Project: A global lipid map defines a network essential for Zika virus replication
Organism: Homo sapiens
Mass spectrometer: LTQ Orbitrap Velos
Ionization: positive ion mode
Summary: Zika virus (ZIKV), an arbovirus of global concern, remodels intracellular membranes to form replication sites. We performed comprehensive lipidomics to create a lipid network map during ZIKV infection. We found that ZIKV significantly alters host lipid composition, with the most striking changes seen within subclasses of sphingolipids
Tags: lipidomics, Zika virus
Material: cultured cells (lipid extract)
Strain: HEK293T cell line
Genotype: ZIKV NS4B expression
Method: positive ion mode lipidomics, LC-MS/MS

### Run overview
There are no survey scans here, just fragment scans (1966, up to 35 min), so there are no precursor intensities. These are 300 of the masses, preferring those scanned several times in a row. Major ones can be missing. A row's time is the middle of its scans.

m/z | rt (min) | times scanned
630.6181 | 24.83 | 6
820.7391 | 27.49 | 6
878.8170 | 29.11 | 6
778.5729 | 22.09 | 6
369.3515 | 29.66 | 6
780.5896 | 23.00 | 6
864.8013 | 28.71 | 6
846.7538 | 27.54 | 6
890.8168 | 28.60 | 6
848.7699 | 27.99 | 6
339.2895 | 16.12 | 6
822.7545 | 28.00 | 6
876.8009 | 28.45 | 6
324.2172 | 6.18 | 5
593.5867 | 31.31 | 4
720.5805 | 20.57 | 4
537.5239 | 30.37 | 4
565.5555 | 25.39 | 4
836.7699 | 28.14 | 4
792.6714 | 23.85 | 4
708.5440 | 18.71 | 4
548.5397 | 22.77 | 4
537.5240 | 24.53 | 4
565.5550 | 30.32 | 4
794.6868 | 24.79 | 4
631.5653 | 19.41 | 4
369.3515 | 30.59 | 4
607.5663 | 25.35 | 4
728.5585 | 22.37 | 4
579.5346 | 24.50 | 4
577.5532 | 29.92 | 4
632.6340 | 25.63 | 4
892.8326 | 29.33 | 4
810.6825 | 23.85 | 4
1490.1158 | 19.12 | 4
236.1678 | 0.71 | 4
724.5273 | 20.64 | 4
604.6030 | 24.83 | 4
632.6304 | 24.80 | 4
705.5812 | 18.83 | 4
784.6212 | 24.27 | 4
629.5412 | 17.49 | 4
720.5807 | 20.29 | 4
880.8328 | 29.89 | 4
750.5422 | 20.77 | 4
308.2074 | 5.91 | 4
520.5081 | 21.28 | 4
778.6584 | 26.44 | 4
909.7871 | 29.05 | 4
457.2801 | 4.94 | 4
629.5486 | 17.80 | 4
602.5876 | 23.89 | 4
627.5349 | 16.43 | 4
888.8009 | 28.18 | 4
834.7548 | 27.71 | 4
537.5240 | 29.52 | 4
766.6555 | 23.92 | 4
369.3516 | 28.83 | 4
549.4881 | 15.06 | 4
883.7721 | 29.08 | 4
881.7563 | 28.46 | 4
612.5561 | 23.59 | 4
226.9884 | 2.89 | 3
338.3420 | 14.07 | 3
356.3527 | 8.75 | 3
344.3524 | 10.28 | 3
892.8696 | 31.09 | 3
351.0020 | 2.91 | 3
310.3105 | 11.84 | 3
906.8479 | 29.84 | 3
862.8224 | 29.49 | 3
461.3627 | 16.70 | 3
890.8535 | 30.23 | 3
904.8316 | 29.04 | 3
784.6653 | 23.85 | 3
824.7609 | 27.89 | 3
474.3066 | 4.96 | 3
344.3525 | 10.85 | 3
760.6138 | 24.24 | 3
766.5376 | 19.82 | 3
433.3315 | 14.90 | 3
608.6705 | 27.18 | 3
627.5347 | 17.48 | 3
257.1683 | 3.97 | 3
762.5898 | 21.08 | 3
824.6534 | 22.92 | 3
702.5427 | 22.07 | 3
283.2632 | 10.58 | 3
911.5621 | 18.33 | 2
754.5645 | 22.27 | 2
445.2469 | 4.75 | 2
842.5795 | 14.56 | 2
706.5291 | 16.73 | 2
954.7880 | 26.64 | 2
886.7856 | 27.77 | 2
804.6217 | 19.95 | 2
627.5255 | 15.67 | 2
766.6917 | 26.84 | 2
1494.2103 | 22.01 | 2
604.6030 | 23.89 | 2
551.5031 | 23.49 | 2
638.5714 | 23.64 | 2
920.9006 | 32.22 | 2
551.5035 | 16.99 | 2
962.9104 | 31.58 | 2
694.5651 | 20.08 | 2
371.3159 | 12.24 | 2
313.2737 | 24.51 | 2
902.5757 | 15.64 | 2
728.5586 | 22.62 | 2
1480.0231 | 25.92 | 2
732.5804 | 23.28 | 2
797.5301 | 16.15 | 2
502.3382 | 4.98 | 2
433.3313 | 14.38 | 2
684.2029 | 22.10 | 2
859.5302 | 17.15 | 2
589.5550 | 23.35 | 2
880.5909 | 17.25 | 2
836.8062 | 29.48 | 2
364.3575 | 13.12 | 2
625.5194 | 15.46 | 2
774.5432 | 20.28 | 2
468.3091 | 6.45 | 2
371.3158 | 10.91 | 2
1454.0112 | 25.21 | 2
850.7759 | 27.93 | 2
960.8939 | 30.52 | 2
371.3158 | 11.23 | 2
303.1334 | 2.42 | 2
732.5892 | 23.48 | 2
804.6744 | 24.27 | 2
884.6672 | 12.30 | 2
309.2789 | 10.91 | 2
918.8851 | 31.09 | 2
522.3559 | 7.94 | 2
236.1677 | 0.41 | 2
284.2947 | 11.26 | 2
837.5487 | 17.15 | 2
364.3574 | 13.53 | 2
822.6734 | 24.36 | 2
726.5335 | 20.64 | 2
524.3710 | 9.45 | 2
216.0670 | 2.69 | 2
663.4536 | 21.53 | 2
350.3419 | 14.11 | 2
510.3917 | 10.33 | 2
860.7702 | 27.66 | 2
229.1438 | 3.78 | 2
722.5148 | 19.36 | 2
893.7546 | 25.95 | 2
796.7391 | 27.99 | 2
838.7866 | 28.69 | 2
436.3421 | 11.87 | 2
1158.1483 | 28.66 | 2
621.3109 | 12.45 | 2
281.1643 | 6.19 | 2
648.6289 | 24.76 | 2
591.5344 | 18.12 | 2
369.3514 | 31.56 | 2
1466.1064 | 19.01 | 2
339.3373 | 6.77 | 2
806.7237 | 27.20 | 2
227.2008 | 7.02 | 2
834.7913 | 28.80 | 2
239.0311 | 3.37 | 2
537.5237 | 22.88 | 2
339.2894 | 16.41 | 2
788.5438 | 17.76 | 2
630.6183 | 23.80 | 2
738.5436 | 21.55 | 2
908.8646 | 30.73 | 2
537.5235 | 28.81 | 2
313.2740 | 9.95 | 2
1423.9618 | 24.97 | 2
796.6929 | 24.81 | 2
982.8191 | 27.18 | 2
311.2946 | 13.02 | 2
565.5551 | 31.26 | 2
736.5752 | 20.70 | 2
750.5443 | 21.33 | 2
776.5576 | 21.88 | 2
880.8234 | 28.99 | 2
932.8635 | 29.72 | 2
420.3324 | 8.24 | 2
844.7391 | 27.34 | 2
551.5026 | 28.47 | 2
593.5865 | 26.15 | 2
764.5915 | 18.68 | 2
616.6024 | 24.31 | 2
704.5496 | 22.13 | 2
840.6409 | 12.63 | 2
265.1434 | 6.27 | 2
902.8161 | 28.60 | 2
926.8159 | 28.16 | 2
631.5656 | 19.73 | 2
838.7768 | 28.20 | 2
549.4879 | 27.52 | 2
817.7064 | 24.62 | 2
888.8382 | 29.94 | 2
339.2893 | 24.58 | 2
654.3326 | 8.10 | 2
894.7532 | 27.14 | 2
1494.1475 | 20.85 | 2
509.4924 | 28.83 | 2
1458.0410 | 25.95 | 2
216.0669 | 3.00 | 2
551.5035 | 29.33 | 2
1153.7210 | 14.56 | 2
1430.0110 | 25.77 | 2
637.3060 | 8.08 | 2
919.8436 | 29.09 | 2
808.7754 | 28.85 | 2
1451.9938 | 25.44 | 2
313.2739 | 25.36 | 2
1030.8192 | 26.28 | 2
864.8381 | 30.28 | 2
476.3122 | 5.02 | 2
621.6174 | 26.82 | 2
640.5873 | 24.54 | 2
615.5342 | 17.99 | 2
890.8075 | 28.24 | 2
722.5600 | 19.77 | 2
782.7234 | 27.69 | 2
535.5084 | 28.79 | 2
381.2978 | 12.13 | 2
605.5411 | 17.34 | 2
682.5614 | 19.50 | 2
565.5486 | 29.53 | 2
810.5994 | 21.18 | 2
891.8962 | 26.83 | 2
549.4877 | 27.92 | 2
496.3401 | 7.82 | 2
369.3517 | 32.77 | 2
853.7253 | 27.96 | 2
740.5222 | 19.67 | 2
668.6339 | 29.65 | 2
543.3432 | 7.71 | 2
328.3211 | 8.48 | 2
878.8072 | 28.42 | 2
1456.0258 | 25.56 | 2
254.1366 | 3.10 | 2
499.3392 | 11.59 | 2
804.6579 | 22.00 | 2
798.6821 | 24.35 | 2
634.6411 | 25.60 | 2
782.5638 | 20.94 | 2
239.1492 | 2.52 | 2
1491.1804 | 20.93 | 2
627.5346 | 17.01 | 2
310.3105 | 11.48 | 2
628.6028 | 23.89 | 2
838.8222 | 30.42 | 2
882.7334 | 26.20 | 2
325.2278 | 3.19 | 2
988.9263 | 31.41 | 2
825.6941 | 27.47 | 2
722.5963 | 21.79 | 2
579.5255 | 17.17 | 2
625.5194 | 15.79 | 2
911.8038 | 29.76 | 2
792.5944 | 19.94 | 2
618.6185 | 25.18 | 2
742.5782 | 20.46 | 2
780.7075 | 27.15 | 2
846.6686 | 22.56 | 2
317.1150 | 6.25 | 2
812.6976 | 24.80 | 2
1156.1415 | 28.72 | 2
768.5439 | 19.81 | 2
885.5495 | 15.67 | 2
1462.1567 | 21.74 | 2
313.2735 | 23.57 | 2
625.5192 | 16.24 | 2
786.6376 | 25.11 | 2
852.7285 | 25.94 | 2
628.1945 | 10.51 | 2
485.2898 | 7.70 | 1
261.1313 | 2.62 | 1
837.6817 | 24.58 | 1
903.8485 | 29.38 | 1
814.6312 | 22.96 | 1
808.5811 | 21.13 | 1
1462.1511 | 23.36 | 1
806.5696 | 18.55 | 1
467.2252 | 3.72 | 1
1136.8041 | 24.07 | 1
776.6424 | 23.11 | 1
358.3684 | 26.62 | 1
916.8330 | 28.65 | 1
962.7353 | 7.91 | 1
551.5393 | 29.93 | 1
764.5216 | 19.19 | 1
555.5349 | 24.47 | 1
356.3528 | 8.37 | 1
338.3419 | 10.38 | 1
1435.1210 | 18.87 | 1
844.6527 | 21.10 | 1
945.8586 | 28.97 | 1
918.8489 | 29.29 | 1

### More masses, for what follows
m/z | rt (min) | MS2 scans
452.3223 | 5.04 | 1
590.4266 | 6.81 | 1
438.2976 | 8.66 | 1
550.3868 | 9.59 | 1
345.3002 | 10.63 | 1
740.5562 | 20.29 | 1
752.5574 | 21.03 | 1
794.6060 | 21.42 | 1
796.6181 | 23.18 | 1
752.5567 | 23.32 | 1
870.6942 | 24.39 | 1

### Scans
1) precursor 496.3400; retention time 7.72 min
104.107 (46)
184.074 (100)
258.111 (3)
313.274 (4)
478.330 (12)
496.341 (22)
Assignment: Lipid: LPC 16:0 (C24H50NO7P, [M+H]+).
Fragment ions: m/z 104.107 C5H14NO+ | m/z 184.074 C5H15NO4P+ | m/z 478.330 C24H49NO6P+ (loss of H2O) | m/z 496.341 C24H51NO7P+ precursor

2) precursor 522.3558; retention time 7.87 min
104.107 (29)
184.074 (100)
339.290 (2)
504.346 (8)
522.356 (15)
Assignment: Lipid: LPC 18:1 (C26H52NO7P, [M+H]+).
Fragment ions: m/z 104.107 C5H14NO+ | m/z 184.074 C5H15NO4P+ | m/z 504.346 C26H51NO6P+ (loss of H2O) | m/z 522.356 C26H53NO7P+ precursor

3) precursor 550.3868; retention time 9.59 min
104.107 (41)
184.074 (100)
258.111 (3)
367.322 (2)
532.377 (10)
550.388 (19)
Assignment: Level 3: LPC 20:1 | C28H56NO7P | [M+H]+.
Fragment ions: m/z 104.107 C5H14NO+ | m/z 184.074 C5H15NO4P+ | m/z 532.377 C28H55NO6P+ (loss of H2O) | m/z 550.388 C28H57NO7P+ precursor

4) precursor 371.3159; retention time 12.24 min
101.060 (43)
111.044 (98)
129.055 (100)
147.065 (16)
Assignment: [M+H]+ of C22H42O4, probably Di(2-ethylhexyl) adipate, CCCCC(CC)COC(=O)CCCCC(=O)OCC(CC)CCCC. Likely class: Fatty Acyls.
Fragment ions: m/z 101.060 C5H9O2+ | m/z 111.044 C6H7O2+ | m/z 129.055 C6H9O3+ | m/z 147.065 C6H11O4+
Structure candidates for C22H42O4 [M+H]+, most likely first: 0.76 Di(2-ethylhexyl) adipate, CCCCC(CC)COC(=O)CCCCC(=O)OCC(CC)CCCC | 0.07 Dioctyl adipate, CCCCCCCCOC(=O)CCCCC(=O)OCCCCCCCC | 0.17 not listed

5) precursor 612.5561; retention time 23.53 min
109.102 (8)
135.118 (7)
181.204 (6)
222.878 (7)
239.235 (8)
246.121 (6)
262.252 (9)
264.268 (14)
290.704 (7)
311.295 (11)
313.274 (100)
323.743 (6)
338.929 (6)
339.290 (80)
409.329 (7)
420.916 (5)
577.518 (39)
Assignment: Level 3: DG 16:0_18:1 | C37H70O5 | [M+NH4]+.
Fragment ions: m/z 109.102 C8H13+ | m/z 262.252 C18H32N+ | m/z 264.268 C18H34N+ | m/z 311.295 C20H39O2+ | m/z 313.274 C19H37O3+ | m/z 339.290 C21H39O3+ | m/z 577.518 C37H69O4+ (loss of H2O + NH3)

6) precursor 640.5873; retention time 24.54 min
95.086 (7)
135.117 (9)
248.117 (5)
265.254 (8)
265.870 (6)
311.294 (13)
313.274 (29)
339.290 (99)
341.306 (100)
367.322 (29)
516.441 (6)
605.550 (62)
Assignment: DG 18:0_18:1, C39H74O5, [M+NH4]+; diacylglycerol by its class-specific fragments.
Fragment ions: m/z 95.086 C7H11+ | m/z 135.117 C10H15+ | m/z 265.254 C18H33O+ | m/z 311.294 C20H39O2+ | m/z 313.274 C19H37O3+ | m/z 339.290 C21H39O3+ | m/z 341.306 C21H41O3+ | m/z 367.322 C23H43O3+ | m/z 605.550 C39H73O4+ (loss of H2O + NH3)

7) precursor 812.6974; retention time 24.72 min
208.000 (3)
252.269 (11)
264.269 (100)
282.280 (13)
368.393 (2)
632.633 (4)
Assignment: hexosylceramide; HexCer 18:1;O2/24:0; C48H93NO8; [M+H]+. Double-bond positions are not determined.
Fragment ions: m/z 252.269 C17H34N+ | m/z 264.269 C18H34N+ | m/z 282.280 C18H36NO+ | m/z 632.633 C42H82NO2+

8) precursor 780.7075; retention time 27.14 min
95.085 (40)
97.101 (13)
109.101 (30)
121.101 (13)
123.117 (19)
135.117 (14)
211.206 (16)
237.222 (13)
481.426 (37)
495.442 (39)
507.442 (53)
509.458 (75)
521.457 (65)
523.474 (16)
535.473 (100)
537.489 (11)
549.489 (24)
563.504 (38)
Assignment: [M+NH4]+ of TG 45:1, C48H90O6 (rule-based lipid annotation).
Fragment ions: m/z 95.085 C7H11+ | m/z 97.101 C7H13+ | m/z 109.101 C8H13+ | m/z 121.101 C9H13+ | m/z 123.117 C9H15+ | m/z 135.117 C10H15+ | m/z 211.206 C14H27O+ | m/z 237.222 C16H29O+ | m/z 481.426 C30H57O4+ | m/z 495.442 C31H59O4+ | m/z 507.442 C32H59O4+ | m/z 509.458 C32H61O4+ | m/z 521.457 C33H61O4+ | m/z 523.474 C33H63O4+ | m/z 535.473 C34H63O4+ | m/z 537.489 C34H65O4+ | m/z 549.489 C35H65O4+ | m/z 563.504 C36H67O4+

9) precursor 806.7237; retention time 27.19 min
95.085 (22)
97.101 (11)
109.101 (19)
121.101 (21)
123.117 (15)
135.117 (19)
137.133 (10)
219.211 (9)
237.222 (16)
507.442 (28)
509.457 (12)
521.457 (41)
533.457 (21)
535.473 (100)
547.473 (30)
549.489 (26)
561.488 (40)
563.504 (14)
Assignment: Lipid: TG 47:2 (C50H92O6, [M+NH4]+). Only the total of carbons and double bonds is known.
Fragment ions: m/z 95.085 C7H11+ | m/z 97.101 C7H13+ | m/z 109.101 C8H13+ | m/z 121.101 C9H13+ | m/z 123.117 C9H15+ | m/z 135.117 C10H15+ | m/z 137.133 C10H17+ | m/z 219.211 C16H27+ | m/z 237.222 C16H29O+ | m/z 507.442 C32H59O4+ | m/z 509.457 C32H61O4+ | m/z 521.457 C33H61O4+ | m/z 533.457 C34H61O4+ | m/z 535.473 C34H63O4+ | m/z 547.473 C35H63O4+ | m/z 549.489 C35H65O4+ | m/z 561.488 C36H65O4+ | m/z 563.504 C36H67O4+

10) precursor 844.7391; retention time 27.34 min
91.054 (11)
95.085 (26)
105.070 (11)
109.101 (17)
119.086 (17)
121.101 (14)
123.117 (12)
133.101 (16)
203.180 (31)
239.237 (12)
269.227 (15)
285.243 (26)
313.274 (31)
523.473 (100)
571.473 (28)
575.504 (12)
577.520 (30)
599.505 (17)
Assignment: triacylglycerol; TG 50:4; C53H94O6; [M+NH4]+. Only the total of carbons and double bonds is known.
Fragment ions: m/z 91.054 C7H7+ | m/z 95.085 C7H11+ | m/z 105.070 C8H9+ | m/z 109.101 C8H13+ | m/z 119.086 C9H11+ | m/z 121.101 C9H13+ | m/z 123.117 C9H15+ | m/z 133.101 C10H13+ | m/z 203.180 C15H23+ | m/z 239.237 C16H31O+ | m/z 269.227 C20H29+ | m/z 285.243 C17H33O3+ | m/z 313.274 C19H37O3+ | m/z 523.473 C33H63O4+ | m/z 571.473 C37H63O4+ | m/z 575.504 C37H67O4+ | m/z 577.520 C37H69O4+ | m/z 599.505 C39H67O4+

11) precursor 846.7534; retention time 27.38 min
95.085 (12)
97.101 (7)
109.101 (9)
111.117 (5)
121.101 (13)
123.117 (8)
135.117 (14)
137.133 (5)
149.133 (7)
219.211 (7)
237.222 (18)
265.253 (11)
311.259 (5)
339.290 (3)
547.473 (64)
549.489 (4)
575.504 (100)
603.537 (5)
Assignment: [M+NH4]+ of TG 50:3, C53H96O6 (rule-based lipid annotation). Sum composition; the individual chains are not resolved.
Fragment ions: m/z 95.085 C7H11+ | m/z 97.101 C7H13+ | m/z 109.101 C8H13+ | m/z 111.117 C8H15+ | m/z 121.101 C9H13+ | m/z 123.117 C9H15+ | m/z 135.117 C10H15+ | m/z 137.133 C10H17+ | m/z 149.133 C11H17+ | m/z 219.211 C16H27+ | m/z 237.222 C16H29O+ | m/z 265.253 C18H33O+ | m/z 311.259 C19H35O3+ | m/z 547.473 C35H63O4+ | m/z 549.489 C35H65O4+ | m/z 575.504 C37H67O4+ | m/z 603.537 C39H71O4+

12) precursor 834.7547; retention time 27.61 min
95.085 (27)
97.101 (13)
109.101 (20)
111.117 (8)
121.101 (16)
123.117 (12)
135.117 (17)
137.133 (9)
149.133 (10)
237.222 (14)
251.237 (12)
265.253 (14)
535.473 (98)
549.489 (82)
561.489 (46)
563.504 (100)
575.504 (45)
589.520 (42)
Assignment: Lipid: TG 49:2 (C52H96O6, [M+NH4]+).
Fragment ions: m/z 95.085 C7H11+ | m/z 97.101 C7H13+ | m/z 109.101 C8H13+ | m/z 111.117 C8H15+ | m/z 121.101 C9H13+ | m/z 123.117 C9H15+ | m/z 135.117 C10H15+ | m/z 137.133 C10H17+ | m/z 149.133 C11H17+ | m/z 237.222 C16H29O+ | m/z 251.237 C17H31O+ | m/z 265.253 C18H33O+ | m/z 535.473 C34H63O4+ | m/z 549.489 C35H65O4+ | m/z 561.489 C36H65O4+ | m/z 563.504 C36H67O4+ | m/z 575.504 C37H67O4+ | m/z 589.520 C38H69O4+

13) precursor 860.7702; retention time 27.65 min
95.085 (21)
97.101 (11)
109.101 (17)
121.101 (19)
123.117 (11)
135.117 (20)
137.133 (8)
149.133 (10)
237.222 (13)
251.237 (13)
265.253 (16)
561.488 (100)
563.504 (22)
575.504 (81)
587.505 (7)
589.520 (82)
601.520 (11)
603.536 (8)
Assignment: triacylglycerol; TG 51:3; C54H98O6; [M+NH4]+.
Fragment ions: m/z 95.085 C7H11+ | m/z 97.101 C7H13+ | m/z 109.101 C8H13+ | m/z 121.101 C9H13+ | m/z 123.117 C9H15+ | m/z 135.117 C10H15+ | m/z 137.133 C10H17+ | m/z 149.133 C11H17+ | m/z 237.222 C16H29O+ | m/z 251.237 C17H31O+ | m/z 265.253 C18H33O+ | m/z 561.488 C36H65O4+ | m/z 563.504 C36H67O4+ | m/z 575.504 C37H67O4+ | m/z 587.505 C38H67O4+ | m/z 589.520 C38H69O4+ | m/z 601.520 C39H69O4+ | m/z 603.536 C39H71O4+

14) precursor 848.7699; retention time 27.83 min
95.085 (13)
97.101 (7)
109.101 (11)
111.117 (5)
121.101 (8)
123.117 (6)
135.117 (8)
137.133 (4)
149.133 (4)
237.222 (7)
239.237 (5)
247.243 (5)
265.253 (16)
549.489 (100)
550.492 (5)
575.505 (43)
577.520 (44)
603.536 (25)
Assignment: Lipid: TG 50:2 (C53H98O6, [M+NH4]+).
Fragment ions: m/z 95.085 C7H11+ | m/z 97.101 C7H13+ | m/z 109.101 C8H13+ | m/z 111.117 C8H15+ | m/z 121.101 C9H13+ | m/z 123.117 C9H15+ | m/z 135.117 C10H15+ | m/z 137.133 C10H17+ | m/z 149.133 C11H17+ | m/z 237.222 C16H29O+ | m/z 239.237 C16H31O+ | m/z 247.243 C18H31+ | m/z 265.253 C18H33O+ | m/z 549.489 C35H65O4+ | m/z 575.505 C37H67O4+ | m/z 577.520 C37H69O4+ | m/z 603.536 C39H71O4+

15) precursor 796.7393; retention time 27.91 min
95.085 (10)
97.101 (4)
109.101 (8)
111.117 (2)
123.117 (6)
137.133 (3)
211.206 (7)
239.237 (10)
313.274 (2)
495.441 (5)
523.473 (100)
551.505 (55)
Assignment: [M+NH4]+ of TG 46:0, C49H94O6 (rule-based lipid annotation).
Fragment ions: m/z 95.085 C7H11+ | m/z 109.101 C8H13+ | m/z 123.117 C9H15+ | m/z 211.206 C14H27O+ | m/z 239.237 C16H31O+ | m/z 495.441 C31H59O4+ | m/z 523.473 C33H63O4+ | m/z 551.505 C35H67O4+

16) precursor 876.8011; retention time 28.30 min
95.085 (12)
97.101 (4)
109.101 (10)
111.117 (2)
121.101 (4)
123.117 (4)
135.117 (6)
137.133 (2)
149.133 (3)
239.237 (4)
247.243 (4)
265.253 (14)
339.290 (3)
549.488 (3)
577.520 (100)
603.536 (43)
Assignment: Level 3: TG 52:2 | C55H102O6 | [M+NH4]+.
Fragment ions: m/z 95.085 C7H11+ | m/z 97.101 C7H13+ | m/z 109.101 C8H13+ | m/z 123.117 C9H15+ | m/z 135.117 C10H15+ | m/z 247.243 C18H31+ | m/z 265.253 C18H33O+ | m/z 577.520 C37H69O4+ | m/z 603.536 C39H71O4+

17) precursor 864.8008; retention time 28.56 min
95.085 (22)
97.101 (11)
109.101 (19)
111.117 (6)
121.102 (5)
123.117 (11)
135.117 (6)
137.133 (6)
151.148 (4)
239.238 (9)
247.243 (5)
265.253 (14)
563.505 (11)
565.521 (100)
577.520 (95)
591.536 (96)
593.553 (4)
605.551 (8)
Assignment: Level 3: TG 51:1 | C54H102O6 | [M+NH4]+.
Fragment ions: m/z 95.085 C7H11+ | m/z 97.101 C7H13+ | m/z 109.101 C8H13+ | m/z 111.117 C8H15+ | m/z 121.102 C9H13+ | m/z 123.117 C9H15+ | m/z 135.117 C10H15+ | m/z 137.133 C10H17+ | m/z 239.238 C16H31O+ | m/z 247.243 C18H31+ | m/z 265.253 C18H33O+ | m/z 563.505 C36H67O4+ | m/z 565.521 C36H69O4+ | m/z 577.520 C37H69O4+ | m/z 591.536 C38H71O4+ | m/z 593.553 C38H73O4+ | m/z 605.551 C39H73O4+

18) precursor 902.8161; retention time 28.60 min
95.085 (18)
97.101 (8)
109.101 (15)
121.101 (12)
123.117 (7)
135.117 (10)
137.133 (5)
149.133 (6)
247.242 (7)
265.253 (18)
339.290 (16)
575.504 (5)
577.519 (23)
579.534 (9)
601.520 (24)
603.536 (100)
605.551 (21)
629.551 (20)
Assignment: triacylglycerol; TG 54:3; C57H104O6; [M+NH4]+.
Fragment ions: m/z 95.085 C7H11+ | m/z 97.101 C7H13+ | m/z 109.101 C8H13+ | m/z 121.101 C9H13+ | m/z 123.117 C9H15+ | m/z 135.117 C10H15+ | m/z 137.133 C10H17+ | m/z 149.133 C11H17+ | m/z 247.242 C18H31+ | m/z 265.253 C18H33O+ | m/z 339.290 C21H39O3+ | m/z 575.504 C37H67O4+ | m/z 577.519 C37H69O4+ | m/z 579.534 C37H71O4+ | m/z 601.520 C39H69O4+ | m/z 603.536 C39H71O4+ | m/z 605.551 C39H73O4+ | m/z 629.551 C41H73O4+

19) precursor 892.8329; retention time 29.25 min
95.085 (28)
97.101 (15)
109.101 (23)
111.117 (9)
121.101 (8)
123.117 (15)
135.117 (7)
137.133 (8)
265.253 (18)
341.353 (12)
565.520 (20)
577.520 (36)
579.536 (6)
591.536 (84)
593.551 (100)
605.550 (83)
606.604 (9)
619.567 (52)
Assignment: triacylglycerol; TG 53:1; C56H106O6; [M+NH4]+.
Fragment ions: m/z 95.085 C7H11+ | m/z 97.101 C7H13+ | m/z 109.101 C8H13+ | m/z 111.117 C8H15+ | m/z 121.101 C9H13+ | m/z 123.117 C9H15+ | m/z 135.117 C10H15+ | m/z 137.133 C10H17+ | m/z 265.253 C18H33O+ | m/z 565.520 C36H69O4+ | m/z 577.520 C37H69O4+ | m/z 579.536 C37H71O4+ | m/z 591.536 C38H71O4+ | m/z 593.551 C38H73O4+ | m/z 605.550 C39H73O4+ | m/z 619.567 C40H75O4+

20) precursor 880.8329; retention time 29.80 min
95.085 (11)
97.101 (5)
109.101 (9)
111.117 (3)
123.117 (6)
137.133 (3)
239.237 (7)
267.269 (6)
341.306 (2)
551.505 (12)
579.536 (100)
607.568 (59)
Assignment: Lipid: TG 52:0 (C55H106O6, [M+NH4]+).
Fragment ions: m/z 95.085 C7H11+ | m/z 97.101 C7H13+ | m/z 109.101 C8H13+ | m/z 123.117 C9H15+ | m/z 239.237 C16H31O+ | m/z 267.269 C18H35O+ | m/z 551.505 C35H67O4+ | m/z 579.536 C37H71O4+ | m/z 607.568 C39H75O4+

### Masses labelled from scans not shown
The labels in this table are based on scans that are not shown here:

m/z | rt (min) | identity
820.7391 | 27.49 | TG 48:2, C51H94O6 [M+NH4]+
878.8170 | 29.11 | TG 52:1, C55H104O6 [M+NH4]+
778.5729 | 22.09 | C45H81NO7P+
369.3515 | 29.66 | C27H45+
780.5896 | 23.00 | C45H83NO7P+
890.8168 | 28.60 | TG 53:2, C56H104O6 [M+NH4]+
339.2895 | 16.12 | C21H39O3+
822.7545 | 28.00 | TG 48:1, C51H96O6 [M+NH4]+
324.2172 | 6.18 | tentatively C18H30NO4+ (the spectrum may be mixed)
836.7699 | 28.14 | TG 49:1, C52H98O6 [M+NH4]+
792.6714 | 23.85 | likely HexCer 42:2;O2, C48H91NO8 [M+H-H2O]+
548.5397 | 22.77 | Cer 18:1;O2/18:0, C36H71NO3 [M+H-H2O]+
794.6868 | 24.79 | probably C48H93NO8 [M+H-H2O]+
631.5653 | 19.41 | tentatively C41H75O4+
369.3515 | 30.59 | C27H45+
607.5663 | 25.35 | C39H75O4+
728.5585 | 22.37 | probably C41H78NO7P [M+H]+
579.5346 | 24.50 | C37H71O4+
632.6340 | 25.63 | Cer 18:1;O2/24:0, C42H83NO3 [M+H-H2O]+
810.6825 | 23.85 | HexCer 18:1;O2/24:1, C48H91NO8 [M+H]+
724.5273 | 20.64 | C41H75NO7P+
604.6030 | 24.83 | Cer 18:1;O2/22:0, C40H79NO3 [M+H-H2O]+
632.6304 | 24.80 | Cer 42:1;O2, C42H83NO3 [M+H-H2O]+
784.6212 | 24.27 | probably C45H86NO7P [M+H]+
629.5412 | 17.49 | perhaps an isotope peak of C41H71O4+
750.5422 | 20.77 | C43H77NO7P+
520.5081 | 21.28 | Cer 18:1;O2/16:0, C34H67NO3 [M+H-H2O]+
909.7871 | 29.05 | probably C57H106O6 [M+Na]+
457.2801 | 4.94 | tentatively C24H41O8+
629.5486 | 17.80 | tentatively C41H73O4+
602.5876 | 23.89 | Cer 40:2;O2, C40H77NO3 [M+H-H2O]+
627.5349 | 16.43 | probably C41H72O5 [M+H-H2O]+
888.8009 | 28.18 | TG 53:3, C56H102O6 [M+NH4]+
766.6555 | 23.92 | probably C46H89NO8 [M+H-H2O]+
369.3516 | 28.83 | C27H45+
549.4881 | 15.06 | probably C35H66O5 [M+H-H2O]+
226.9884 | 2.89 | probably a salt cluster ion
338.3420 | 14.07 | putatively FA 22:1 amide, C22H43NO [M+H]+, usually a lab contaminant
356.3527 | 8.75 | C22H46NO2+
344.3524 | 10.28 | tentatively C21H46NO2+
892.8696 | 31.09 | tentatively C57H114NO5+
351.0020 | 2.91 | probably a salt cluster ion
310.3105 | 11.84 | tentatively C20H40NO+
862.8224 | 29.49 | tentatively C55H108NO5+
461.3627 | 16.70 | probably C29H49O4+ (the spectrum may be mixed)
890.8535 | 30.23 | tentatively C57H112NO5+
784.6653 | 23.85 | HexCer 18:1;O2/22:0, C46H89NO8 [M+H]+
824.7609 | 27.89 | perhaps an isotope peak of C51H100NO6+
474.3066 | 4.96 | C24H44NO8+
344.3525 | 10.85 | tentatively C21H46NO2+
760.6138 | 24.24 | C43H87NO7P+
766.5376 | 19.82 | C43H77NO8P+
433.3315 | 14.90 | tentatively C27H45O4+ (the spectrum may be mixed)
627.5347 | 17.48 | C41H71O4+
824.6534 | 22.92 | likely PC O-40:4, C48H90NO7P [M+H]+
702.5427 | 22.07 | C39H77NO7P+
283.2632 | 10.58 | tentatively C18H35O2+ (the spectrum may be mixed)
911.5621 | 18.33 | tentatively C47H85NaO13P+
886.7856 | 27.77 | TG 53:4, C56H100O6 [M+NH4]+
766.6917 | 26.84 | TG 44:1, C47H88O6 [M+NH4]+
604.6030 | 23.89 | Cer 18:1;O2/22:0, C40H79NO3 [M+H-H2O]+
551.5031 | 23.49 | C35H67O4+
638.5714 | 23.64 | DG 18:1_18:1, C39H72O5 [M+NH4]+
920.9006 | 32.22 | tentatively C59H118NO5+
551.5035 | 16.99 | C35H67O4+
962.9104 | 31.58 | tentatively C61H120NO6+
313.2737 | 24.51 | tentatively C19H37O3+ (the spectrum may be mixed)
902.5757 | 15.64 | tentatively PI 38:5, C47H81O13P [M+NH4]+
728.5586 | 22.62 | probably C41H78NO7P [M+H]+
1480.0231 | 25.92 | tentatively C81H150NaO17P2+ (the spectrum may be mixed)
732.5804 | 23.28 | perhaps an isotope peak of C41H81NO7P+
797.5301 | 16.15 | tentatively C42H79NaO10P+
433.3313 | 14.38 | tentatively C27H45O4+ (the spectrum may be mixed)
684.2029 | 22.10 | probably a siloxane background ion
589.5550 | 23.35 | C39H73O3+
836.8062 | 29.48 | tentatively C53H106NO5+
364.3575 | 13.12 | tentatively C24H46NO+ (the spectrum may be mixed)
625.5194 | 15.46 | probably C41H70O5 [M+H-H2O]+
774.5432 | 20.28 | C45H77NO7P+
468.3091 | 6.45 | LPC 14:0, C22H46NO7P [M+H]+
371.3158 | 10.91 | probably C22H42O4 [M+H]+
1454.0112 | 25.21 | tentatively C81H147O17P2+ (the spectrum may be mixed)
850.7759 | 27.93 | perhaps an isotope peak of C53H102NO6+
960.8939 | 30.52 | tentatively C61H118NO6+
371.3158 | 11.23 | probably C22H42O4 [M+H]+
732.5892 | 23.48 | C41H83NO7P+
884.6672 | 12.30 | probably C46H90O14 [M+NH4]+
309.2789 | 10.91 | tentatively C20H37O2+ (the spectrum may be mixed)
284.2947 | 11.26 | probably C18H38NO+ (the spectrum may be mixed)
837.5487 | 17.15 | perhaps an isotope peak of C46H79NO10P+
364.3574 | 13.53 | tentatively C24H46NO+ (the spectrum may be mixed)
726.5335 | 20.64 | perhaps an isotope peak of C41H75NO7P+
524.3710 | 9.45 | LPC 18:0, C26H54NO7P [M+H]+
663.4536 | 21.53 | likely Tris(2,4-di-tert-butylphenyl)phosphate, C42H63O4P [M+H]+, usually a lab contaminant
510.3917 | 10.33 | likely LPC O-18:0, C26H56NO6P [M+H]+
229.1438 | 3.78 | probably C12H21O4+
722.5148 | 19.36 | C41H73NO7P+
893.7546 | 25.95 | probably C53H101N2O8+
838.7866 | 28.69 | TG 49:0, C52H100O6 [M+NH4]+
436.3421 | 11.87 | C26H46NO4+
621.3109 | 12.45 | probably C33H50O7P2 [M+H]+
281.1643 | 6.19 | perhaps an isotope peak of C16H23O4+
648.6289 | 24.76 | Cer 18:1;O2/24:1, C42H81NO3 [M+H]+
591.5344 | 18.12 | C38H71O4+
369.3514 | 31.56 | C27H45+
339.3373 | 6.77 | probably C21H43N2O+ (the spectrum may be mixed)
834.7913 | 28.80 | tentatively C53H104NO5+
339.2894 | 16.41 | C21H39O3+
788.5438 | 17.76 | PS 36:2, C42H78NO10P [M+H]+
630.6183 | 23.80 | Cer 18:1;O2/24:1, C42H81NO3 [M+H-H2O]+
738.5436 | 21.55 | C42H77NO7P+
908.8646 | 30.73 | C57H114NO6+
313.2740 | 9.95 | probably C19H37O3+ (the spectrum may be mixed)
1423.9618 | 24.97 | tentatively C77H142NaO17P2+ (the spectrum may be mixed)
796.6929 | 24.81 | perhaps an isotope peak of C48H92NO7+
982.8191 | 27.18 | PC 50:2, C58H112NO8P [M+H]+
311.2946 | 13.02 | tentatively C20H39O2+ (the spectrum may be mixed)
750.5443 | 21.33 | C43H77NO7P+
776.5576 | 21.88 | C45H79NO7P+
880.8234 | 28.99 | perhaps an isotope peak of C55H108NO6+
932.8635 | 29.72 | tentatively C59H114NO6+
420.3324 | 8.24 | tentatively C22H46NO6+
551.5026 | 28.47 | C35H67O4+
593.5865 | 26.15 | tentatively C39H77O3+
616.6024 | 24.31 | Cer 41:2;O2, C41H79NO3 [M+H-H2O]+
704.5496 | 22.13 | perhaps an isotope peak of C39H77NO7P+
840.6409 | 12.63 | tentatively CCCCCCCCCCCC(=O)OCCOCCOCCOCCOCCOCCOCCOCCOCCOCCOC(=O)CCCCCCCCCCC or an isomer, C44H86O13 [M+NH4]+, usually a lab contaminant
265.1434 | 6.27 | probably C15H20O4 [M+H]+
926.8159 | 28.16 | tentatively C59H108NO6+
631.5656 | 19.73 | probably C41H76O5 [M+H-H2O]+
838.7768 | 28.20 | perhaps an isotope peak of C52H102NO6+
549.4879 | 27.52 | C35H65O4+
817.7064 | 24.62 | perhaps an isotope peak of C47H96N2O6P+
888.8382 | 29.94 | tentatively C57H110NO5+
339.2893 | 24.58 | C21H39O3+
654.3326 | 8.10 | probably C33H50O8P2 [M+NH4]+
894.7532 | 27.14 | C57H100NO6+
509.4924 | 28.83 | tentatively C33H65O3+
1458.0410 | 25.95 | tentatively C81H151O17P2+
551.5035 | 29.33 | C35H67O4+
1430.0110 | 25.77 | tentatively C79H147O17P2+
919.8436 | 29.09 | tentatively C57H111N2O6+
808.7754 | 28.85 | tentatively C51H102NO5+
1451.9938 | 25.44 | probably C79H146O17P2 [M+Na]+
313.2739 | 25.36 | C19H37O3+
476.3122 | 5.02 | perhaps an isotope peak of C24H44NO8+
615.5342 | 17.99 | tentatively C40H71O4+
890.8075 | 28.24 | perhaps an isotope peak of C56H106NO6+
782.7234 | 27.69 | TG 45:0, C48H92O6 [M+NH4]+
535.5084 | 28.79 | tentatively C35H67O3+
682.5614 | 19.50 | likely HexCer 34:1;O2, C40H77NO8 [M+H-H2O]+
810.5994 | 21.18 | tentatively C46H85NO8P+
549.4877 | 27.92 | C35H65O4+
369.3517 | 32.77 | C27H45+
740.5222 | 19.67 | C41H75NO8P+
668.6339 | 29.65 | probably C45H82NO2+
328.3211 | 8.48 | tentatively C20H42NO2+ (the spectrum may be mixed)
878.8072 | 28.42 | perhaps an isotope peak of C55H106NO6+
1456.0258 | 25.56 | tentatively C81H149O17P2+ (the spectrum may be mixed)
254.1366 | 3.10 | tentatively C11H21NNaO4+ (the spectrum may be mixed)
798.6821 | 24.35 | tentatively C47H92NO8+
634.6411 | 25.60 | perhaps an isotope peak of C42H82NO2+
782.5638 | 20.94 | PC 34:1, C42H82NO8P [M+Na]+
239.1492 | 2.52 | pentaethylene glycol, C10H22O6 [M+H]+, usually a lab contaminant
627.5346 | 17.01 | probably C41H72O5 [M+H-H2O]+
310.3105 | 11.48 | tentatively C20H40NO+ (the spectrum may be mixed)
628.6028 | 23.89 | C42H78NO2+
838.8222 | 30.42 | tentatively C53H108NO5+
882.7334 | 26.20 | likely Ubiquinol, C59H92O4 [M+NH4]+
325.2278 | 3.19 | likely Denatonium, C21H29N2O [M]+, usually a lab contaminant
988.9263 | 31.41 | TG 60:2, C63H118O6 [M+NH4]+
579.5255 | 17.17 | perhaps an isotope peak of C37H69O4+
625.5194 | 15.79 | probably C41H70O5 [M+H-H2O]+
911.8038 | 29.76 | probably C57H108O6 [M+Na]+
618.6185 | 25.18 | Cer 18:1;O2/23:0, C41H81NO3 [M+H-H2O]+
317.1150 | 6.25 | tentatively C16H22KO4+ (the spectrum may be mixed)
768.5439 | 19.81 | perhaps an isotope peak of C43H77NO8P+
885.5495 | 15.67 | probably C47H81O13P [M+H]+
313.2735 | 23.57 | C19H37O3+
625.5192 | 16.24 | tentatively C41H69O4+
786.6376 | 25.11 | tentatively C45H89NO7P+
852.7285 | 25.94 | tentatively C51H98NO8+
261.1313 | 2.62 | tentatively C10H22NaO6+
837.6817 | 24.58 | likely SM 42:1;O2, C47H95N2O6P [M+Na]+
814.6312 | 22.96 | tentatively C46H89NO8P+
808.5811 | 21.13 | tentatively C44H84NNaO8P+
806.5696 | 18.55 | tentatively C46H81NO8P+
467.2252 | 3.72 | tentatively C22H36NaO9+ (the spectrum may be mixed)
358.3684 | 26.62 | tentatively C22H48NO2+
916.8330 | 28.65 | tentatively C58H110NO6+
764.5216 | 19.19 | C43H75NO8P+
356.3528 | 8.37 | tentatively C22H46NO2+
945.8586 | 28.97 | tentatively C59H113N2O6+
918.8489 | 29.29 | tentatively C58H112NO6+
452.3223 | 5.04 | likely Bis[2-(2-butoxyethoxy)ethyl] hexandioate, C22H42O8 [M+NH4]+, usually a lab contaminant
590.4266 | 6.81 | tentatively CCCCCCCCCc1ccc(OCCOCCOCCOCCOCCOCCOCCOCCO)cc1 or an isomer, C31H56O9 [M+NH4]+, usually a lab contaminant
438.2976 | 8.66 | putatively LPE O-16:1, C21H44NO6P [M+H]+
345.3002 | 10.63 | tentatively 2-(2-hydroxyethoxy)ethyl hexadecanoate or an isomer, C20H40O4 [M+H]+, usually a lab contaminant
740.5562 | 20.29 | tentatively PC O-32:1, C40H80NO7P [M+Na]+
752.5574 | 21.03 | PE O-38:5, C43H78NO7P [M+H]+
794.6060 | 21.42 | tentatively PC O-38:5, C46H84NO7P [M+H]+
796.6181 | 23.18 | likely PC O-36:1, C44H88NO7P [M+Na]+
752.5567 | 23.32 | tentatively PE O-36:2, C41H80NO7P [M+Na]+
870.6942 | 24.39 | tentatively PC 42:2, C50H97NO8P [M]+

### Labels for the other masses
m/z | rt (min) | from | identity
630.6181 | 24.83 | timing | probably [M+H-H2O]+ of the molecule that gives 648.6289 (Cer 18:1;O2/24:1)
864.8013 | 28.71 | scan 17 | TG 51:1, C54H102O6 [M+NH4]+
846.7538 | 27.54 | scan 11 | TG 50:3, C53H96O6 [M+NH4]+
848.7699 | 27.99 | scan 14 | TG 50:2, C53H98O6 [M+NH4]+
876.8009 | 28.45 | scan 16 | TG 52:2, C55H102O6 [M+NH4]+
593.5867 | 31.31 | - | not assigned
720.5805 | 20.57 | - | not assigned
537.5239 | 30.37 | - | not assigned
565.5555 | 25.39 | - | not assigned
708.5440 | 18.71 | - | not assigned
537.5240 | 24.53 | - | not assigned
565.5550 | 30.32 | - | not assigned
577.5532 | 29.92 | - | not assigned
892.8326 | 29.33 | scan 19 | TG 53:1, C56H106O6 [M+NH4]+
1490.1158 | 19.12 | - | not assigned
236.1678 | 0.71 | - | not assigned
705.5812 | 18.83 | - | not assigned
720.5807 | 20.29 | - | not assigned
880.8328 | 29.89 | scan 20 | TG 52:0, C55H106O6 [M+NH4]+
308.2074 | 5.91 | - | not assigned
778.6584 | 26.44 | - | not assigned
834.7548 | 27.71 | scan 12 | TG 49:2, C52H96O6 [M+NH4]+
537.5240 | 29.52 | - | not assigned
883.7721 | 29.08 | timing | probably [M+Na]+ of the molecule that gives 878.8170 (TG 52:1)
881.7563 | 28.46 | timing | probably [M+Na]+ of the molecule that gives 876.8009 (TG 52:2)
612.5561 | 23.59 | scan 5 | DG 16:0_18:1, C37H70O5 [M+NH4]+
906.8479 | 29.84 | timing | probably [M+NH4]+ of the molecule that gives 911.8038 (C57H108O6)
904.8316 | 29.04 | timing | probably [M+NH4]+ of the molecule that gives 909.7871 (C57H106O6)
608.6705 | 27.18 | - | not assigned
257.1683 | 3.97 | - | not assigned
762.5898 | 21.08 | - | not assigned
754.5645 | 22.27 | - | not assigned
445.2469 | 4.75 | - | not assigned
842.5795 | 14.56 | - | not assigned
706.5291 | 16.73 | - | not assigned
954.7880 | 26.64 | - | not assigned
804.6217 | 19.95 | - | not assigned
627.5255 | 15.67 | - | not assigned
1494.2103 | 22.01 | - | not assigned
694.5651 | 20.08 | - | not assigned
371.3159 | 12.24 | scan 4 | likely Di(2-ethylhexyl) adipate, C22H42O4 [M+H]+, usually a lab contaminant
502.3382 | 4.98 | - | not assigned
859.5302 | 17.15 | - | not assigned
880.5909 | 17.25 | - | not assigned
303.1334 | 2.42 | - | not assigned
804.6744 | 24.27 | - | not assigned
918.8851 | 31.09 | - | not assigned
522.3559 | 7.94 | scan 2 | LPC 18:1, C26H52NO7P [M+H]+
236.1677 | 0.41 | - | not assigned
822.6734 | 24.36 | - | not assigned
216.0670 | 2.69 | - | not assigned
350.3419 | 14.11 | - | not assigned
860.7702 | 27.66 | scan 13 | TG 51:3, C54H98O6 [M+NH4]+
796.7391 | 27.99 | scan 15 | TG 46:0, C49H94O6 [M+NH4]+
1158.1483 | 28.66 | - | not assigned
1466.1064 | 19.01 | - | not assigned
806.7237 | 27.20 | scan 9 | TG 47:2, C50H92O6 [M+NH4]+
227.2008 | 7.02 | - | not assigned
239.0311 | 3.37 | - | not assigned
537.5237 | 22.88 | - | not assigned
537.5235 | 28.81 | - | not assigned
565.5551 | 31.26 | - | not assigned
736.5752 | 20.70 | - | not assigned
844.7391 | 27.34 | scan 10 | TG 50:4, C53H94O6 [M+NH4]+
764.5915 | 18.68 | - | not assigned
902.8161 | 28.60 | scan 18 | TG 54:3, C57H104O6 [M+NH4]+
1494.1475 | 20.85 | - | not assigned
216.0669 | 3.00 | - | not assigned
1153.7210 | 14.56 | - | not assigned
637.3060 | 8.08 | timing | probably [M+H]+ of the molecule that gives 654.3326 (C33H50O8P2)
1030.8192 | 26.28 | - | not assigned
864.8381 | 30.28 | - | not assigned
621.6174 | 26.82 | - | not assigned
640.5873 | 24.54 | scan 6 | DG 18:0_18:1, C39H74O5 [M+NH4]+
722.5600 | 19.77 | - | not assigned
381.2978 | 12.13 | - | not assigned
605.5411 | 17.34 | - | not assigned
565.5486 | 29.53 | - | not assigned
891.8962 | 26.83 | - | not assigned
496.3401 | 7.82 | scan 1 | LPC 16:0, C24H50NO7P [M+H]+
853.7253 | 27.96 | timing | probably [M+Na]+ of the molecule that gives 848.7699 (TG 50:2)
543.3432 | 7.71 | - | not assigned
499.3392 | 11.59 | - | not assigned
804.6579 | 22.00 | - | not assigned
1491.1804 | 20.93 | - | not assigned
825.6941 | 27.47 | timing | probably [M+Na]+ of the molecule that gives 820.7391 (TG 48:2)
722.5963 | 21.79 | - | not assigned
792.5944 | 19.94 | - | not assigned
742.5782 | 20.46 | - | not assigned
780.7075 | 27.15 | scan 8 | TG 45:1, C48H90O6 [M+NH4]+
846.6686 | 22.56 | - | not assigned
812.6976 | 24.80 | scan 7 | HexCer 18:1;O2/24:0, C48H93NO8 [M+H]+
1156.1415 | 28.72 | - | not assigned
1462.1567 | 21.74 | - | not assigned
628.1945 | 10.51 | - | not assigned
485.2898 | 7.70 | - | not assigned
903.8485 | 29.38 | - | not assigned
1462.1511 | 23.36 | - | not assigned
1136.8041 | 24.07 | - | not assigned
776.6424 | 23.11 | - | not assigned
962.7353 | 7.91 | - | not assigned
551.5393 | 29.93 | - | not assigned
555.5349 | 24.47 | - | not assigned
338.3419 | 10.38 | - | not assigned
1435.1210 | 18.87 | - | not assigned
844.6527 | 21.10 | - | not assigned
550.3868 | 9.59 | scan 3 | LPC 20:1, C28H56NO7P [M+H]+

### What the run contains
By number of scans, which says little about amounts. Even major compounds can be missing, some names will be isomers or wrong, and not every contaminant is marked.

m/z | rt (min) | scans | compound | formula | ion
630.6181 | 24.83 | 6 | Cer 18:1;O2/24:1 | C42H81NO3 | probably [M+H-H2O]+
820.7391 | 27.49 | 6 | TG 48:2 | C51H94O6 | [M+NH4]+
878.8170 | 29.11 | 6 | TG 52:1 | C55H104O6 | [M+NH4]+
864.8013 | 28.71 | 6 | TG 51:1 | C54H102O6 | [M+NH4]+
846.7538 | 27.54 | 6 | TG 50:3 | C53H96O6 | [M+NH4]+
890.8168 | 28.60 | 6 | TG 53:2 | C56H104O6 | [M+NH4]+
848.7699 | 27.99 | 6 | TG 50:2 | C53H98O6 | [M+NH4]+
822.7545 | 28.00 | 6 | TG 48:1 | C51H96O6 | [M+NH4]+
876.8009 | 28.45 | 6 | TG 52:2 | C55H102O6 | [M+NH4]+
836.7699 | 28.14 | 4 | TG 49:1 | C52H98O6 | [M+NH4]+
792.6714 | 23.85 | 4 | likely HexCer 42:2;O2 | C48H91NO8 | [M+H-H2O]+
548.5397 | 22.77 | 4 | Cer 18:1;O2/18:0 | C36H71NO3 | [M+H-H2O]+
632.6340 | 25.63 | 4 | Cer 18:1;O2/24:0 | C42H83NO3 | [M+H-H2O]+
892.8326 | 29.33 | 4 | TG 53:1 | C56H106O6 | [M+NH4]+
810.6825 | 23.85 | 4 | HexCer 18:1;O2/24:1 | C48H91NO8 | [M+H]+
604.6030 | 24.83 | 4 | Cer 18:1;O2/22:0 | C40H79NO3 | [M+H-H2O]+
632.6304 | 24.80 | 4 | Cer 42:1;O2 | C42H83NO3 | [M+H-H2O]+
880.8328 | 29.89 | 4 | TG 52:0 | C55H106O6 | [M+NH4]+
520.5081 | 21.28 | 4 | Cer 18:1;O2/16:0 | C34H67NO3 | [M+H-H2O]+
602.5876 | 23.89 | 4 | Cer 40:2;O2 | C40H77NO3 | [M+H-H2O]+
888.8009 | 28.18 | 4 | TG 53:3 | C56H102O6 | [M+NH4]+
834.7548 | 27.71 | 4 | TG 49:2 | C52H96O6 | [M+NH4]+
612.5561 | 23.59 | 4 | DG 16:0_18:1 | C37H70O5 | [M+NH4]+
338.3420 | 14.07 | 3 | putatively FA 22:1 amide, usually a lab contaminant | C22H43NO | [M+H]+
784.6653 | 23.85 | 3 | HexCer 18:1;O2/22:0 | C46H89NO8 | [M+H]+
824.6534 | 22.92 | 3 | likely PC O-40:4 | C48H90NO7P | [M+H]+
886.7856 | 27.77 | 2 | TG 53:4 | C56H100O6 | [M+NH4]+
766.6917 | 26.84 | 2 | TG 44:1 | C47H88O6 | [M+NH4]+
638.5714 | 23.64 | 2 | DG 18:1_18:1 | C39H72O5 | [M+NH4]+
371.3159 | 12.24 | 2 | likely Di(2-ethylhexyl) adipate, usually a lab contaminant | C22H42O4 | [M+H]+
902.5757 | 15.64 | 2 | tentatively PI 38:5 | C47H81O13P | [M+NH4]+
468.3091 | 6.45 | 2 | LPC 14:0 | C22H46NO7P | [M+H]+
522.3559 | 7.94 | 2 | LPC 18:1 | C26H52NO7P | [M+H]+
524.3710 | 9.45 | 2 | LPC 18:0 | C26H54NO7P | [M+H]+
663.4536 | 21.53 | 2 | likely Tris(2,4-di-tert-butylphenyl)phosphate, usually a lab contaminant | C42H63O4P | [M+H]+
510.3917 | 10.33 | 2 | likely LPC O-18:0 | C26H56NO6P | [M+H]+
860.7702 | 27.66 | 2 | TG 51:3 | C54H98O6 | [M+NH4]+
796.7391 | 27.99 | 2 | TG 46:0 | C49H94O6 | [M+NH4]+
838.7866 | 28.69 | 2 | TG 49:0 | C52H100O6 | [M+NH4]+
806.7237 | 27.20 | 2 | TG 47:2 | C50H92O6 | [M+NH4]+
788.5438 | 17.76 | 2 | PS 36:2 | C42H78NO10P | [M+H]+
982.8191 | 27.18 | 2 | PC 50:2 | C58H112NO8P | [M+H]+
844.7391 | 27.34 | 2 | TG 50:4 | C53H94O6 | [M+NH4]+
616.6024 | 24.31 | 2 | Cer 41:2;O2 | C41H79NO3 | [M+H-H2O]+
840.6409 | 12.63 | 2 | tentatively CCCCCCCCCCCC(=O)OCCOCCOCCOCCOCCOCCOCCOCCOCCOCCOC(=O)CCCCCCCCCCC or an isomer, usually a lab contaminant | C44H86O13 | [M+NH4]+
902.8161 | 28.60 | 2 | TG 54:3 | C57H104O6 | [M+NH4]+
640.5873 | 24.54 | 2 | DG 18:0_18:1 | C39H74O5 | [M+NH4]+
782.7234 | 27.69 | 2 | TG 45:0 | C48H92O6 | [M+NH4]+
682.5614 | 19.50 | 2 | likely HexCer 34:1;O2 | C40H77NO8 | [M+H-H2O]+
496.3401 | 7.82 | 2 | LPC 16:0 | C24H50NO7P | [M+H]+
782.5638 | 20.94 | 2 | PC 34:1 | C42H82NO8P | [M+Na]+
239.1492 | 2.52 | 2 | pentaethylene glycol, usually a lab contaminant | C10H22O6 | [M+H]+
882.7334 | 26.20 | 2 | likely Ubiquinol | C59H92O4 | [M+NH4]+
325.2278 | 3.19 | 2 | likely Denatonium, usually a lab contaminant | C21H29N2O | [M]+
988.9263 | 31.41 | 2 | TG 60:2 | C63H118O6 | [M+NH4]+
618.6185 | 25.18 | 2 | Cer 18:1;O2/23:0 | C41H81NO3 | [M+H-H2O]+
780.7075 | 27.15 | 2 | TG 45:1 | C48H90O6 | [M+NH4]+
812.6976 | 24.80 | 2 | HexCer 18:1;O2/24:0 | C48H93NO8 | [M+H]+
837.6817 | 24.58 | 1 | likely SM 42:1;O2 | C47H95N2O6P | [M+Na]+
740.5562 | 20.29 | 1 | tentatively PC O-32:1 | C40H80NO7P | [M+Na]+
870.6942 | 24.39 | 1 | tentatively PC 42:2 | C50H97NO8P | [M]+
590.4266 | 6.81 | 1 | tentatively CCCCCCCCCc1ccc(OCCOCCOCCOCCOCCOCCOCCOCCO)cc1 or an isomer, usually a lab contaminant | C31H56O9 | [M+NH4]+
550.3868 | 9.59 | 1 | LPC 20:1 | C28H56NO7P | [M+H]+
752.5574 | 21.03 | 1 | PE O-38:5 | C43H78NO7P | [M+H]+
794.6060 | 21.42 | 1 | tentatively PC O-38:5 | C46H84NO7P | [M+H]+
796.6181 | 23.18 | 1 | likely PC O-36:1 | C44H88NO7P | [M+Na]+
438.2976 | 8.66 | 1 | putatively LPE O-16:1 | C21H44NO6P | [M+H]+
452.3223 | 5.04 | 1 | likely Bis[2-(2-butoxyethoxy)ethyl] hexandioate, usually a lab contaminant | C22H42O8 | [M+NH4]+
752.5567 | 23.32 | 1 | tentatively PE O-36:2 | C41H80NO7P | [M+Na]+
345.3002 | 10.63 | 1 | tentatively 2-(2-hydroxyethoxy)ethyl hexadecanoate or an isomer, usually a lab contaminant | C20H40O4 | [M+H]+